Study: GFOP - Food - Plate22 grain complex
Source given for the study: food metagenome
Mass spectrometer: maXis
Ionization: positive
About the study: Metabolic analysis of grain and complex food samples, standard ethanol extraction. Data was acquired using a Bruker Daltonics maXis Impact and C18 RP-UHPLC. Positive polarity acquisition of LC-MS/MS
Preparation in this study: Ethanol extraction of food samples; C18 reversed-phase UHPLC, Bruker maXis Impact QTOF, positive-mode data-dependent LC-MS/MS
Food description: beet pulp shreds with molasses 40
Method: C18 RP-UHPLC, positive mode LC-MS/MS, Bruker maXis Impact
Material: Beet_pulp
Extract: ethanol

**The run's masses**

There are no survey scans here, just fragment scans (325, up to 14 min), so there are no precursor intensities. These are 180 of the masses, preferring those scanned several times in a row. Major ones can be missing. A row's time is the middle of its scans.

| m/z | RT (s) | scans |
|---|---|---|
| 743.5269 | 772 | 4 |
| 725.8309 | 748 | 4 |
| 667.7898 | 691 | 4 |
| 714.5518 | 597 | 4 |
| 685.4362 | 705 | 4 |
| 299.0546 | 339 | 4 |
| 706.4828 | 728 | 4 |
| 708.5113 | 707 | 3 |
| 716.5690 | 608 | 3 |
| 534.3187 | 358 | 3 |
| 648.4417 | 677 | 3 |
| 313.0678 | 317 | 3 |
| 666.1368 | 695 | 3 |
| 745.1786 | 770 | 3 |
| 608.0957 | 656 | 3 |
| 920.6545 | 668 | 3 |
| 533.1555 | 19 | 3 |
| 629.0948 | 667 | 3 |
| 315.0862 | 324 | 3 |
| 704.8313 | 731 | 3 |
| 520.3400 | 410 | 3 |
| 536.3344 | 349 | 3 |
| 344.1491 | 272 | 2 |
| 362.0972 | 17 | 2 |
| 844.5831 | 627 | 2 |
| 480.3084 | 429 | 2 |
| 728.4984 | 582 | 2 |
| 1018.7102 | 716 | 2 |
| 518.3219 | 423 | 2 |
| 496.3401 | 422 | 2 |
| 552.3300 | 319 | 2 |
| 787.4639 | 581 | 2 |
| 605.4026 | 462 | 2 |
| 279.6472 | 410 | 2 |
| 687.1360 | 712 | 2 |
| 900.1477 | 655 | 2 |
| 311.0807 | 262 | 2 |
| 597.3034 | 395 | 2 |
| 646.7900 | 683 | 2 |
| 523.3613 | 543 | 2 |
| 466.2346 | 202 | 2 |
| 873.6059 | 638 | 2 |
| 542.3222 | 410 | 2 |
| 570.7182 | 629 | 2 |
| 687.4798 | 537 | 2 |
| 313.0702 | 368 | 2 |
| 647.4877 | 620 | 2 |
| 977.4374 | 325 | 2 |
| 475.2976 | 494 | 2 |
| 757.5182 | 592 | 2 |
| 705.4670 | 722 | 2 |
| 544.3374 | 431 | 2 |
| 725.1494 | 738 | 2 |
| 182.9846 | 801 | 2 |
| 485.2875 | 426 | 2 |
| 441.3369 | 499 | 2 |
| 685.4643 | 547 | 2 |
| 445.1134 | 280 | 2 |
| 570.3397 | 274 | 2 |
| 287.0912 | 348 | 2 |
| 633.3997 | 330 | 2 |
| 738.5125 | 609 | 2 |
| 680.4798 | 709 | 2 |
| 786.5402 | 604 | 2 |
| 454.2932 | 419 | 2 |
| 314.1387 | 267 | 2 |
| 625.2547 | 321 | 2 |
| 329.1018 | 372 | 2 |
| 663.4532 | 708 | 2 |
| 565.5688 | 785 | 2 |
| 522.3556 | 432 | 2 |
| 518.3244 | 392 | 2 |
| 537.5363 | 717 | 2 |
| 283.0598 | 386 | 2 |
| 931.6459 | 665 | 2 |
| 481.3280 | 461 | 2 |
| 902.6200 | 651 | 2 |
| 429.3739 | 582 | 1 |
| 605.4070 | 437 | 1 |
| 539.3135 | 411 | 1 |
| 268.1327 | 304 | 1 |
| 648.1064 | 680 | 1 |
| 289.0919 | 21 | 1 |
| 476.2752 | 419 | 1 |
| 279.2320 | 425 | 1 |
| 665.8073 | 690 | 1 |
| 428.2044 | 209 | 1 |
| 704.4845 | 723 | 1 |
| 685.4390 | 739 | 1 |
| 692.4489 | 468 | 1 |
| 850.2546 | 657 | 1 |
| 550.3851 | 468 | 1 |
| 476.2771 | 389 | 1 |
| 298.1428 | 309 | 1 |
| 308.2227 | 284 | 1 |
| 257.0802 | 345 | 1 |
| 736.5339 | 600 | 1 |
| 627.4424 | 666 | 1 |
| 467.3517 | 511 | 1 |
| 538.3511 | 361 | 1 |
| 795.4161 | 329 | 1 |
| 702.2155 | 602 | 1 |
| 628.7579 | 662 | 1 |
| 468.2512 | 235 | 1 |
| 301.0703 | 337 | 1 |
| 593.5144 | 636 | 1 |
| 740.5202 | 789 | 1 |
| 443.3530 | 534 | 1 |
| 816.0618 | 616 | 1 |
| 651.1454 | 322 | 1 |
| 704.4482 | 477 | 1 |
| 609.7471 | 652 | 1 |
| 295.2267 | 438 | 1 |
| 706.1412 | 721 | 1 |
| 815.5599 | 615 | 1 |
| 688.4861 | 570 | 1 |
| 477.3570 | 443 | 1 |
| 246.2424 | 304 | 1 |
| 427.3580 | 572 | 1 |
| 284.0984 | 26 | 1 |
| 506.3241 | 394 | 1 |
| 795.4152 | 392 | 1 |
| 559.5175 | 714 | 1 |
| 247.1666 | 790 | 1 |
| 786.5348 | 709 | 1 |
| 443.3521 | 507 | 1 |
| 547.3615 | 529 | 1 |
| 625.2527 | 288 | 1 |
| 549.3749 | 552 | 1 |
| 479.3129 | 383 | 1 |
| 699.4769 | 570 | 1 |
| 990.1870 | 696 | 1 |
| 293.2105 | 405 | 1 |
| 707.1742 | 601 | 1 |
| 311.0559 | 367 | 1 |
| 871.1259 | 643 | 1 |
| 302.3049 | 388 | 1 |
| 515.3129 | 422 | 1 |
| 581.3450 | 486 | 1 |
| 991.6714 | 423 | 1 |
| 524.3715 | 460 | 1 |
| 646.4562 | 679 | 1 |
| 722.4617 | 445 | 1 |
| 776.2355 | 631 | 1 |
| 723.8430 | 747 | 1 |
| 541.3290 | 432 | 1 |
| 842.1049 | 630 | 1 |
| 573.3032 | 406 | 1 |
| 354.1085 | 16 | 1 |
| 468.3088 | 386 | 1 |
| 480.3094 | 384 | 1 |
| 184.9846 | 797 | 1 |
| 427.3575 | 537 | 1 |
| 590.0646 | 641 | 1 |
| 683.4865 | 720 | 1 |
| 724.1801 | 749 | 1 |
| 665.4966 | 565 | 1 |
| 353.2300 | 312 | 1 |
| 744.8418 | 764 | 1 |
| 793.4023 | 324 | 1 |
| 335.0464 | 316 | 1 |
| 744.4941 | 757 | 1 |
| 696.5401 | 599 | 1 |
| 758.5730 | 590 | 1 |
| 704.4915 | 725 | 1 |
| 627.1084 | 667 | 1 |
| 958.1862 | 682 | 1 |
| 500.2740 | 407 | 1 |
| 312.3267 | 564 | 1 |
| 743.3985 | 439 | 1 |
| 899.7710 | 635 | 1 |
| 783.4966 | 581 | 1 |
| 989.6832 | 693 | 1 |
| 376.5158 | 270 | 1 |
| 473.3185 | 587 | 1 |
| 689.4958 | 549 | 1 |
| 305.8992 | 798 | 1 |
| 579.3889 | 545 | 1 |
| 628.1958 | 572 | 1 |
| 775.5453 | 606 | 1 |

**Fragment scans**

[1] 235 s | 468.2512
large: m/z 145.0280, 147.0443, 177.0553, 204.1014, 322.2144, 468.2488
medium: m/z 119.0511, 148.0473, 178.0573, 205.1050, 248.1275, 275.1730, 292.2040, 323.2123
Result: Tentatively COc1cc(C=CC(=O)N(CCCCN)CCCNC(=O)C=Cc2ccc(O)cc2)ccc1O or a related isomer (C26H33N3O5, [M+H]+). Confidence 0.53.
Fragment ions: 468.2488 = C26H34N3O5+ precursor; 323.2123 = C21H27N2O+; 322.2144 = C19H30O4+•; 292.2040 = C18H28O3+•; 248.1275 = C14H18NO3+; 204.1014 = C12H14NO2+; 177.0553 = C10H9O3+; 147.0443 = C9H7O2+; 145.0280 = C9H5O2+
Structure candidates for C26H33N3O5 [M+H]+, most likely first: COc1cc(C=CC(=O)N(CCCCN)CCCNC(=O)C=Cc2ccc(O)cc2)ccc1O (0.24); COc1cc(C=CC(=O)NCCCCNCCCNC(=O)C=Cc2ccc(O)cc2)ccc1O (0.08); COc1cc(C=CC(=O)NCCCCN(CCCN)C(=O)C=Cc2ccc(O)cc2)ccc1O (0.03); something else (0.65)

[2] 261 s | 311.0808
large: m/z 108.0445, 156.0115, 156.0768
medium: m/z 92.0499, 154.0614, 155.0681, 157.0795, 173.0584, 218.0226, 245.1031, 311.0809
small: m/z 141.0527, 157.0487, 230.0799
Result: [M+H]+ of C12H14N4O4S, probably Sulfadimethoxine, COc1cc(NS(=O)(=O)c2ccc(N)cc2)nc(OC)n1. Confidence 0.79.
Fragment ions: 311.0809 = C12H15N4O4S+ precursor; 245.1031 = C12H13N4O2+; 218.0226 = C6H8N3O4S+ from *S(=O)(=O)Nc1cc(OC)nc(OC)n1; 156.0768 = C6H10N3O2+ from *Nc1cc(OC)nc(OC)n1; 156.0115 = C6H6NO2S+ from *S(=O)(=O)c1ccc(N)cc1; 154.0614 = C6H8N3O2+ from *Nc1cc(OC)nc(OC)n1; 108.0445 = C6H6NO+; 92.0499 = C6H6N+ from *c1ccc(N)cc1
Structure candidates for C12H14N4O4S [M+H]+, most likely first: Sulfadimethoxine, COc1cc(NS(=O)(=O)c2ccc(N)cc2)nc(OC)n1 (0.79); sulphamoprine, COc1cc(OC)nc(NS(=O)(=O)c2ccc(N)cc2)n1 (0.09); Sulfadoxine, COc1ncnc(NS(=O)(=O)c2ccc(N)cc2)c1OC (0.05); something else (0.07)

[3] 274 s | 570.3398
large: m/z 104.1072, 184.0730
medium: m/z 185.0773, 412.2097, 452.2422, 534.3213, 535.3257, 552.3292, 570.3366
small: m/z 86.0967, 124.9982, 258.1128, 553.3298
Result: A weak lead: LPC 18:1;O3, C26H52NO10P, [M+H]+. Confidence 0.92.
Fragment ions: 570.3366 = C26H53NO10P+ precursor; 552.3292 = C26H51NO9P+; 452.2422 = C20H39NO8P+; 412.2097 = C17H35NO8P+; 184.0730 = C5H15NO4P+; 104.1072 = C5H14NO+; 86.0967 = C5H12N+

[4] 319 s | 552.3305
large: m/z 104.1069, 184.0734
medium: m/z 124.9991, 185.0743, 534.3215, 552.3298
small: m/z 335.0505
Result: A weak lead: LPC 18:2;O2, C26H50NO9P, [M+H]+. Confidence 0.89.
Fragment ions: 552.3298 = C26H51NO9P+ precursor; 184.0734 = C5H15NO4P+; 124.9991 = C2H6O4P+; 104.1069 = C5H14NO+

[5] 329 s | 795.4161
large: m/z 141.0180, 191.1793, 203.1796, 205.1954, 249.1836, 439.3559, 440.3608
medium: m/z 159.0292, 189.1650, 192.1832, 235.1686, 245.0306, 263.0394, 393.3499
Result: Tentatively Betavulgaroside IV, CC1(C)CCC2(C(=O)O)CCC3(C)C(=CCC4C5(C)CCC(OC6OC(C(=O)O)C(O)C(OC(OCC(=O)O)C(O)C(=O)O)C6O)C(C)(C)C5CCC43C)C2C1 or a related isomer (C41H62O15, [M+H]+). Confidence 0.54.
Fragment ions: 439.3559 = C30H47O2+; 263.0394 = C9H11O9+; 235.1686 = C15H23O2+; 205.1954 = C15H25+; 203.1796 = C15H23+; 191.1793 = C14H23+; 159.0292 = C6H7O5+; 141.0180 = C6H5O4+

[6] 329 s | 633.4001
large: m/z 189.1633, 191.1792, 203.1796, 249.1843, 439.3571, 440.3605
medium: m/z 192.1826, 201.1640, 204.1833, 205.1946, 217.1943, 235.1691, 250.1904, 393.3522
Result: [M+H]+ of C36H56O9; probably Calenduloside E, CC1(C)CCC2(C(=O)O)CCC3(C)C(=CCC4C5(C)CCC(OC6OC(C(=O)O)C(O)C(O)C6O)C(C)(C)C5CCC43C)C2C1 or a near isomer. Confidence 0.79.
Fragment ions: 439.3571 = C30H47O2+; 393.3522 = C29H45+; 249.1843 = C16H25O2+; 235.1691 = C15H23O2+; 217.1943 = C16H25+; 205.1946 = C15H25+; 203.1796 = C15H23+; 201.1640 = C15H21+; 191.1792 = C14H23+; 189.1633 = C14H21+

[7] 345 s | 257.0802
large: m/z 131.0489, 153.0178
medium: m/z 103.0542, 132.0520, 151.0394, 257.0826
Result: [M+H]+, C15H12O4, c1c(O)cc2c(c1O)C(=O)CC(c1ccccc1)O2, Pinocembrin [level 2].
Fragment ions: 257.0826 = C15H13O4+ precursor; 153.0178 = C7H5O4+; 151.0394 = C8H7O3+; 131.0489 = C9H7O+; 103.0542 = C8H7+

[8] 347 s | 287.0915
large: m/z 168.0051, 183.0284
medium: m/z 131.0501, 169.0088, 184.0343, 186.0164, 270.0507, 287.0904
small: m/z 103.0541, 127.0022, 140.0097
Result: Putatively Dihydrooroxylin A (C16H14O5, [M+H]+): COc1c(O)cc2c(c1O)C(=O)CC(c1ccccc1)O2.
Fragment ions: 287.0904 = C16H15O5+ precursor; 183.0284 = C8H7O5+; 168.0051 = C7H4O5+•; 131.0501 = C9H7O+; 127.0022 = C5H3O4+; 103.0541 = C8H7+

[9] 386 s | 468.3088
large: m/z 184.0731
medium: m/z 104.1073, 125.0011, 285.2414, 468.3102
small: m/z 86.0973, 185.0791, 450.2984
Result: Lipid: LPC 14:0 (C22H46NO7P, [M+H]+).
Fragment ions: 468.3102 = C22H47NO7P+ precursor; 285.2414 = C17H33O3+; 184.0731 = C5H15NO4P+; 104.1073 = C5H14NO+

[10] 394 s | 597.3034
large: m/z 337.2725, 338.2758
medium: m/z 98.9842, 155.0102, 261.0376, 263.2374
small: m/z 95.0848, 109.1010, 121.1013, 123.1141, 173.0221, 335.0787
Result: A weak lead: LPI 18:2, C27H49O12P, [M+H]+. Confidence 0.67.
Fragment ions: 337.2725 = C21H37O3+; 263.2374 = C18H31O+; 261.0376 = C6H14O9P+; 155.0102 = C3H8O5P+; 109.1010 = C8H13+; 98.9842 = H4O4P+

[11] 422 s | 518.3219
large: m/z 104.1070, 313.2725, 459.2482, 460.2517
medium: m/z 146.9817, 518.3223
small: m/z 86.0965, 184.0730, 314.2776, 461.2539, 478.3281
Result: [M+Na]+ of C24H50NO7P. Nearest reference: LPC 16:0; the fit is partial.
Fragment ions: 459.2482 = C21H41NaO7P+; 313.2725 = C19H37O3+; 146.9817 = C2H5NaO4P+; 104.1070 = C5H14NO+; 86.0965 = C5H12N+

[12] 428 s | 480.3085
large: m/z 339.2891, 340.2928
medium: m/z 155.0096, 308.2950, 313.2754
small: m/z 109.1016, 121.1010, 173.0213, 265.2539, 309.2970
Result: Level 3: LPE 18:1 | C23H46NO7P | [M+H]+.
Fragment ions: 339.2891 = C21H39O3+; 308.2950 = C20H38NO+; 173.0213 = C3H10O6P+; 155.0096 = C3H8O5P+; 121.1010 = C9H13+

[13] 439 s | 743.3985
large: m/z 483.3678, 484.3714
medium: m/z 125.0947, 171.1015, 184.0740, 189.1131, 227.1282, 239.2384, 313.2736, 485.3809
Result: A weak lead: PI 25:1;O2, C34H63O15P, [M+H]+. Confidence 0.67.
Fragment ions: 483.3678 = C28H51O6+; 313.2736 = C19H37O3+; 227.1282 = C12H19O4+; 189.1131 = C9H17O4+; 171.1015 = C9H15O3+

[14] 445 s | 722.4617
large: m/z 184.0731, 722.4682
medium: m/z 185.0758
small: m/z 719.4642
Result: A weak lead: PC 28:2;O3, C36H68NO11P, [M+H]+. Confidence 0.67.
Fragment ions: 722.4682 = C36H69NO11P+ precursor; 184.0731 = C5H15NO4P+

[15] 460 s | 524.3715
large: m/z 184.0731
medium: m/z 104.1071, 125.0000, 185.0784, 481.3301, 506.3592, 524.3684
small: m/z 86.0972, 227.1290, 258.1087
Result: Level 3: LPC 18:0 | C26H54NO7P | [M+H]+.
Fragment ions: 524.3684 = C26H55NO7P+ precursor; 506.3592 = C26H53NO6P+; 481.3301 = C24H50O7P+; 184.0731 = C5H15NO4P+; 125.0000 = C2H6O4P+; 104.1071 = C5H14NO+

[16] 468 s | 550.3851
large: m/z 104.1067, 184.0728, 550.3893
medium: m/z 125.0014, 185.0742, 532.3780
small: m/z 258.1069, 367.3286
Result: Lipid: LPC 20:1 (C28H56NO7P, [M+H]+).
Fragment ions: 550.3893 = C28H57NO7P+ precursor; 532.3780 = C28H55NO6P+; 184.0728 = C5H15NO4P+; 104.1067 = C5H14NO+

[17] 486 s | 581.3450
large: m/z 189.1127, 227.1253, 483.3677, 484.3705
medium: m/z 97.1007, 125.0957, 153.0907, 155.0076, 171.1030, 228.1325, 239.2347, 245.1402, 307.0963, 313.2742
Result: A weak lead: PA 25:1;O2, C28H53O10P, [M+H]+. Confidence 0.98.
Fragment ions: 483.3677 = C28H51O6+; 313.2742 = C19H37O3+; 189.1127 = C9H17O4+; 153.0907 = C9H13O2+; 125.0957 = C8H13O+; 97.1007 = C7H13+

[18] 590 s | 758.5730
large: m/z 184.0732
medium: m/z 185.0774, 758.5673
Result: Fragments are those of a phosphatidylcholine. Mass fits PC 34:2, C42H80NO8P, as [M+H]+. Only the total of carbons and double bonds is known.
Fragment ions: 758.5673 = C42H81NO8P+ precursor; 184.0732 = C5H15NO4P+

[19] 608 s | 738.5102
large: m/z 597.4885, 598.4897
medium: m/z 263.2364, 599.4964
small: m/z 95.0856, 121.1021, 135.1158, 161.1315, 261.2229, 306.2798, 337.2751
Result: Fragments are those of a phosphatidylethanolamine. Mass fits PE 36:5, C41H72NO8P, as [M+H]+.
Fragment ions: 597.4885 = C39H65O4+; 306.2798 = C20H36NO+; 263.2364 = C18H31O+; 121.1021 = C9H13+

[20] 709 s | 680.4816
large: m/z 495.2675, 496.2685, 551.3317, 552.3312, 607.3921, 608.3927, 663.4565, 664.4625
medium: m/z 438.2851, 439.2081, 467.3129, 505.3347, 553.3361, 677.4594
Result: [M+NH4]+ of C42H63O4P, probably Tris(2,4-di-tert-butylphenyl)phosphate, CC(C)(C)c1ccc(OP(=O)(Oc2ccc(C(C)(C)C)cc2C(C)(C)C)Oc2ccc(C(C)(C)C)cc2C(C)(C)C)c(C(C)(C)C)c1.

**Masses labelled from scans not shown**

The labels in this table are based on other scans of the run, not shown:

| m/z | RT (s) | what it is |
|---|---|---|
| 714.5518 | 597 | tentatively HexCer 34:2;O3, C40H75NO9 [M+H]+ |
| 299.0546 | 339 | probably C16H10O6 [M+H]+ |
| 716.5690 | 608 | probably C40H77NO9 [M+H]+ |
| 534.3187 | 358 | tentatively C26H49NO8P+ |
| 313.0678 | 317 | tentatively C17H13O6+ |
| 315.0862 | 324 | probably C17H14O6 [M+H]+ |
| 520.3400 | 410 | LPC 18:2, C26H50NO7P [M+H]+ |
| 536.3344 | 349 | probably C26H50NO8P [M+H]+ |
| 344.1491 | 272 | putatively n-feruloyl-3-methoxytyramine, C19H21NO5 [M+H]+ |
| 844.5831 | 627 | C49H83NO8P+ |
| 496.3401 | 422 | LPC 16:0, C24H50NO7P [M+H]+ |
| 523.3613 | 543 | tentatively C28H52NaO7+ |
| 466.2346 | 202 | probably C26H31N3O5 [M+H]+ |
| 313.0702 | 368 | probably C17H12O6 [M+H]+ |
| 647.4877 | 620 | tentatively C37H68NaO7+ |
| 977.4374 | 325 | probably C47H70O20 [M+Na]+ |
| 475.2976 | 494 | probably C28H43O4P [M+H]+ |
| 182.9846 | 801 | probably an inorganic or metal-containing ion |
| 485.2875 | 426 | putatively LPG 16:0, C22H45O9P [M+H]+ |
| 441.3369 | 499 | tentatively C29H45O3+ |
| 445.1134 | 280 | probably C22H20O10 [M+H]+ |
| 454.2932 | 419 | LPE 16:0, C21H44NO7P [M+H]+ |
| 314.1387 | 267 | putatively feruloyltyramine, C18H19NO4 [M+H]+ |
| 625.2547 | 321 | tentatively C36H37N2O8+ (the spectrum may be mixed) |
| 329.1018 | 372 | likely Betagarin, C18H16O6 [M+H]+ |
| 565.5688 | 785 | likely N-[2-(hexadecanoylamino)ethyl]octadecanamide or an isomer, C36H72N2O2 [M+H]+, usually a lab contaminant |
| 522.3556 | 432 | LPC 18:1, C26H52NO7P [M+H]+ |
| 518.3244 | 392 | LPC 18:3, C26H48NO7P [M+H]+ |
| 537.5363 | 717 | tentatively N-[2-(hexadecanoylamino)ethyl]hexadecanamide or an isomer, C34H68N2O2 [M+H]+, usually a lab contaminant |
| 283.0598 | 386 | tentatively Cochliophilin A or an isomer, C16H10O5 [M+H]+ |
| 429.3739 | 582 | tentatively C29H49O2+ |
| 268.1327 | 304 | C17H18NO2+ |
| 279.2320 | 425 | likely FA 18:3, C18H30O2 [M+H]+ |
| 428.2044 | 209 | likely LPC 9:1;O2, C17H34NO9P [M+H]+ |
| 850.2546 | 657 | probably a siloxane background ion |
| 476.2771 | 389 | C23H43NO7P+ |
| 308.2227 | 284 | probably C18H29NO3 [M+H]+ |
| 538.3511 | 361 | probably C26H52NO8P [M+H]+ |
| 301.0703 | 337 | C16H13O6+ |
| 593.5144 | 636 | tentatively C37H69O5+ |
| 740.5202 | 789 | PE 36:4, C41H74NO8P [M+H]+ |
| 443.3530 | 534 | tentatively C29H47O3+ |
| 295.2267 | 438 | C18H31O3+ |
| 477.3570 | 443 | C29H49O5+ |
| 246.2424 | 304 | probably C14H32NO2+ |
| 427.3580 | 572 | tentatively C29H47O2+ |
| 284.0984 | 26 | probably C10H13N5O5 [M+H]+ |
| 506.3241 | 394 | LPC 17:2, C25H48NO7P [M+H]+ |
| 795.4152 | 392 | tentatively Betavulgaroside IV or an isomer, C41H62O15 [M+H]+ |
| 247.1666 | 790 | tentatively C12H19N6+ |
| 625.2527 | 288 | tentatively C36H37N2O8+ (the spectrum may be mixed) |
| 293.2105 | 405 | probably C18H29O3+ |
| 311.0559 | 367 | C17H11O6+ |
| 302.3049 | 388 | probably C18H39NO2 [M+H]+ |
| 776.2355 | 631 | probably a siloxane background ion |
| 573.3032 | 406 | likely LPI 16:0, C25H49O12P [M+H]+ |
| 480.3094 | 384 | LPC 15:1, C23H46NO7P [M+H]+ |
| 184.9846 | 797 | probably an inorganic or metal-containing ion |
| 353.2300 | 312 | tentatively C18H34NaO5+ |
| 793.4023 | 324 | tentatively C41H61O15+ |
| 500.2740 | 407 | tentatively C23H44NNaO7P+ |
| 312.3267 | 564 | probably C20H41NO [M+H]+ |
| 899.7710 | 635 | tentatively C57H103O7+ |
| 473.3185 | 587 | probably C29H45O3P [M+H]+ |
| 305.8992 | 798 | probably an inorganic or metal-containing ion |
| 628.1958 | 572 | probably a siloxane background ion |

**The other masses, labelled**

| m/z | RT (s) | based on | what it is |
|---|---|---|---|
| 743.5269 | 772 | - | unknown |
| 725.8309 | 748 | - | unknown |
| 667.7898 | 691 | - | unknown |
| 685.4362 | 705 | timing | probably [M+Na]+ of the molecule that gives 680.4798 (likely Tris(2,4-di-tert-butylphenyl)phosphate), usually a lab contaminant |
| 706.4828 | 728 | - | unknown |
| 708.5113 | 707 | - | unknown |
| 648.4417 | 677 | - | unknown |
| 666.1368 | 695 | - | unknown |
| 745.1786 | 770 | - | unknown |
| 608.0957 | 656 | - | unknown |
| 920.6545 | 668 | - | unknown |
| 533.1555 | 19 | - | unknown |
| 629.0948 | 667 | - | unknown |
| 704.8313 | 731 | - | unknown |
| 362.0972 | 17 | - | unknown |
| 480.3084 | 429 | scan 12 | LPE 18:1, C23H46NO7P [M+H]+ |
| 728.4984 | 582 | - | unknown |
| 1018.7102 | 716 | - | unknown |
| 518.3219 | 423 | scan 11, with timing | probably [M+Na]+ of the molecule that gives 496.3401 (LPC 16:0) |
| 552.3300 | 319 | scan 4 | tentatively LPC 18:2;O2, C26H50NO9P [M+H]+ |
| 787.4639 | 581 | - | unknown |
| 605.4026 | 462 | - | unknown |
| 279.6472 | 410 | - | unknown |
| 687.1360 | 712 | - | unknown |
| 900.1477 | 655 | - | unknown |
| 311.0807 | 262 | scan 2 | likely Sulfadimethoxine, C12H14N4O4S [M+H]+, often an added standard |
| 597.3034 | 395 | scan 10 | tentatively LPI 18:2, C27H49O12P [M+H]+ |
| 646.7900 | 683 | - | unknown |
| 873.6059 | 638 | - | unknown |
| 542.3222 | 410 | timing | probably [M+Na]+ of the molecule that gives 520.3400 (LPC 18:2) |
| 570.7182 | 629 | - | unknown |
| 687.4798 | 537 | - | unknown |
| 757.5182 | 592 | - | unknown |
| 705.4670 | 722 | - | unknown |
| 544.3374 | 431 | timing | probably [M+Na]+ of the molecule that gives 522.3556 (LPC 18:1) |
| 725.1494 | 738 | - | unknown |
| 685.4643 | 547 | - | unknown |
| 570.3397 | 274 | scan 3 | tentatively LPC 18:1;O3, C26H52NO10P [M+H]+ |
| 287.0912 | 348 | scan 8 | putatively Dihydrooroxylin A, C16H14O5 [M+H]+ |
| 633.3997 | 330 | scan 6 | likely Calenduloside E or an isomer, C36H56O9 [M+H]+ |
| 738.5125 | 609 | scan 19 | PE 36:5, C41H72NO8P [M+H]+ |
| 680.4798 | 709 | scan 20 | likely Tris(2,4-di-tert-butylphenyl)phosphate, C42H63O4P [M+NH4]+, usually a lab contaminant |
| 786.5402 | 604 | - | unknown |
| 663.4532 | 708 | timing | probably [M+H]+ of the molecule that gives 680.4798 (likely Tris(2,4-di-tert-butylphenyl)phosphate), usually a lab contaminant |
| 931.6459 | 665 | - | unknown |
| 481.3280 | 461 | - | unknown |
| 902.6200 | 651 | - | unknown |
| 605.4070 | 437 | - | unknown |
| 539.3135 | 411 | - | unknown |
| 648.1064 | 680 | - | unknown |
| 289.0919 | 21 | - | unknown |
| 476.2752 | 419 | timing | probably [M+Na]+ of the molecule that gives 454.2932 (LPE 16:0) |
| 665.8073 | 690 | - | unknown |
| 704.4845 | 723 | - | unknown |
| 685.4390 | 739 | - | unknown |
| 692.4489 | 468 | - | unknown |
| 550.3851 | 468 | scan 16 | LPC 20:1, C28H56NO7P [M+H]+ |
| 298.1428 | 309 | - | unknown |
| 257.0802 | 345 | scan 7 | putatively Pinocembrin, C15H12O4 [M+H]+ |
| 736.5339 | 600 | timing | probably [M+Na]+ of the molecule that gives 714.5518 (tentatively HexCer 34:2;O3) |
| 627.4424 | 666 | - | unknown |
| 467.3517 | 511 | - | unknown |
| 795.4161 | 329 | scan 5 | tentatively Betavulgaroside IV or an isomer, C41H62O15 [M+H]+ |
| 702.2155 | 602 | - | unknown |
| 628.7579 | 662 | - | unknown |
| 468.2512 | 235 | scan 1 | tentatively COc1cc(C=CC(=O)N(CCCCN)CCCNC(=O)C=Cc2ccc(O)cc2)ccc1O or an isomer, C26H33N3O5 [M+H]+ |
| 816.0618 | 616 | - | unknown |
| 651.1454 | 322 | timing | probably [2M+Na]+ of the molecule that gives 315.0862 (C17H14O6) |
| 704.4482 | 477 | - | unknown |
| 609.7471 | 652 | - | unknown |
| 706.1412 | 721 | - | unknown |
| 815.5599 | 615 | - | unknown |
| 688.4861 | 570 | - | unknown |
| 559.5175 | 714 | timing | probably [M+Na]+ of the molecule that gives 537.5363 (tentatively N-[2-(hexadecanoylamino)ethyl]hexadecanamide or an isomer), usually a lab contaminant |
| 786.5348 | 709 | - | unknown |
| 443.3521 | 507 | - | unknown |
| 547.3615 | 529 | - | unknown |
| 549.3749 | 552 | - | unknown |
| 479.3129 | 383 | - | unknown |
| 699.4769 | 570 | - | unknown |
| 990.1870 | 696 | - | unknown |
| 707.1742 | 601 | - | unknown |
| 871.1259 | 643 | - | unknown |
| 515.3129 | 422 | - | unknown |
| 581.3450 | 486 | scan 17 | tentatively PA 25:1;O2, C28H53O10P [M+H]+ |
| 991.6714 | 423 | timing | probably [2M+H]+ of the molecule that gives 496.3401 (LPC 16:0) |
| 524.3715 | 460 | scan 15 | LPC 18:0, C26H54NO7P [M+H]+ |
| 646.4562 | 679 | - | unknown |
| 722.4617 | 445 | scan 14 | tentatively PC 28:2;O3, C36H68NO11P [M+H]+ |
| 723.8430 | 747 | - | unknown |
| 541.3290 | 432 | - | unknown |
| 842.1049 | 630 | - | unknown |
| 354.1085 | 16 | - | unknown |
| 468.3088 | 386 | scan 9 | LPC 14:0, C22H46NO7P [M+H]+ |
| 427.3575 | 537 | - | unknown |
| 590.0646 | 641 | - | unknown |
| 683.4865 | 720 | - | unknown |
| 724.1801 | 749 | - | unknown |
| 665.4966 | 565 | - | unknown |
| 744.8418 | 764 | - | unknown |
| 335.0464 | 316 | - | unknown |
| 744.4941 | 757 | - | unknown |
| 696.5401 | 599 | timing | probably [M+H-H2O]+ of the molecule that gives 714.5518 (tentatively HexCer 34:2;O3) |
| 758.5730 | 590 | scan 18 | PC 34:2, C42H80NO8P [M+H]+ |
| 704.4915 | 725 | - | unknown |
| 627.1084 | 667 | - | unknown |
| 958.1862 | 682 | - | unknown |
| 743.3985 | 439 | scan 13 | tentatively PI 25:1;O2, C34H63O15P [M+H]+ |
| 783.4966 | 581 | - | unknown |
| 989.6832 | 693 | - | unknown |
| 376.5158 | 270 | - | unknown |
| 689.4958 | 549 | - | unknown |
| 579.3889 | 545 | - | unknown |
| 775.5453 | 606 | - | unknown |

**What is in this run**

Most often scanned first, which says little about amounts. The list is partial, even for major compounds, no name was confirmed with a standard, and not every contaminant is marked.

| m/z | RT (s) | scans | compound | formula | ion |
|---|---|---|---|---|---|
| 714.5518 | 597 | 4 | tentatively HexCer 34:2;O3 | C40H75NO9 | [M+H]+ |
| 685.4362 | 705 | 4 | likely Tris(2,4-di-tert-butylphenyl)phosphate, usually a lab contaminant | C42H63O4P | probably [M+Na]+ |
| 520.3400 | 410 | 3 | LPC 18:2 | C26H50NO7P | [M+H]+ |
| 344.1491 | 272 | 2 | putatively n-feruloyl-3-methoxytyramine | C19H21NO5 | [M+H]+ |
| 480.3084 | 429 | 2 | LPE 18:1 | C23H46NO7P | [M+H]+ |
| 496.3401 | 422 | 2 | LPC 16:0 | C24H50NO7P | [M+H]+ |
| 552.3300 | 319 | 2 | tentatively LPC 18:2;O2 | C26H50NO9P | [M+H]+ |
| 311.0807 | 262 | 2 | likely Sulfadimethoxine, often an added standard | C12H14N4O4S | [M+H]+ |
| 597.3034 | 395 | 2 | tentatively LPI 18:2 | C27H49O12P | [M+H]+ |
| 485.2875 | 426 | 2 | putatively LPG 16:0 | C22H45O9P | [M+H]+ |
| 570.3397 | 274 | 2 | tentatively LPC 18:1;O3 | C26H52NO10P | [M+H]+ |
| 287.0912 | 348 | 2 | putatively Dihydrooroxylin A | C16H14O5 | [M+H]+ |
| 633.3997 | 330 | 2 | likely Calenduloside E or an isomer | C36H56O9 | [M+H]+ |
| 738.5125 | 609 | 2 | PE 36:5 | C41H72NO8P | [M+H]+ |
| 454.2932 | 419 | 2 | LPE 16:0 | C21H44NO7P | [M+H]+ |
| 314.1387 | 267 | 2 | putatively feruloyltyramine | C18H19NO4 | [M+H]+ |
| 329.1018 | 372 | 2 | likely Betagarin | C18H16O6 | [M+H]+ |
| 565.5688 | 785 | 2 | likely N-[2-(hexadecanoylamino)ethyl]octadecanamide or an isomer, usually a lab contaminant | C36H72N2O2 | [M+H]+ |
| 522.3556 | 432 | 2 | LPC 18:1 | C26H52NO7P | [M+H]+ |
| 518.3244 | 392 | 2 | LPC 18:3 | C26H48NO7P | [M+H]+ |
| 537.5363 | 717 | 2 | tentatively N-[2-(hexadecanoylamino)ethyl]hexadecanamide or an isomer, usually a lab contaminant | C34H68N2O2 | [M+H]+ |
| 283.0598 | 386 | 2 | tentatively Cochliophilin A or an isomer | C16H10O5 | [M+H]+ |
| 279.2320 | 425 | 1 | likely FA 18:3 | C18H30O2 | [M+H]+ |
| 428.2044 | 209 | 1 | likely LPC 9:1;O2 | C17H34NO9P | [M+H]+ |
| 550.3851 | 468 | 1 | LPC 20:1 | C28H56NO7P | [M+H]+ |
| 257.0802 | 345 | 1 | putatively Pinocembrin | C15H12O4 | [M+H]+ |
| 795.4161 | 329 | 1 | tentatively Betavulgaroside IV or an isomer | C41H62O15 | [M+H]+ |
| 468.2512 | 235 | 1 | tentatively COc1cc(C=CC(=O)N(CCCCN)CCCNC(=O)C=Cc2ccc(O)cc2)ccc1O or an isomer | C26H33N3O5 | [M+H]+ |
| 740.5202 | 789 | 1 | PE 36:4 | C41H74NO8P | [M+H]+ |
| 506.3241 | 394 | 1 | LPC 17:2 | C25H48NO7P | [M+H]+ |
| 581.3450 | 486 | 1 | tentatively PA 25:1;O2 | C28H53O10P | [M+H]+ |
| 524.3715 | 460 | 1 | LPC 18:0 | C26H54NO7P | [M+H]+ |
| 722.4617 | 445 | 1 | tentatively PC 28:2;O3 | C36H68NO11P | [M+H]+ |
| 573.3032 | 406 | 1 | likely LPI 16:0 | C25H49O12P | [M+H]+ |
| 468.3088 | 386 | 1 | LPC 14:0 | C22H46NO7P | [M+H]+ |
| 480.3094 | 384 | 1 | LPC 15:1 | C23H46NO7P | [M+H]+ |
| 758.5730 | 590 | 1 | PC 34:2 | C42H80NO8P | [M+H]+ |
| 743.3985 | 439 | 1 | tentatively PI 25:1;O2 | C34H63O15P | [M+H]+ |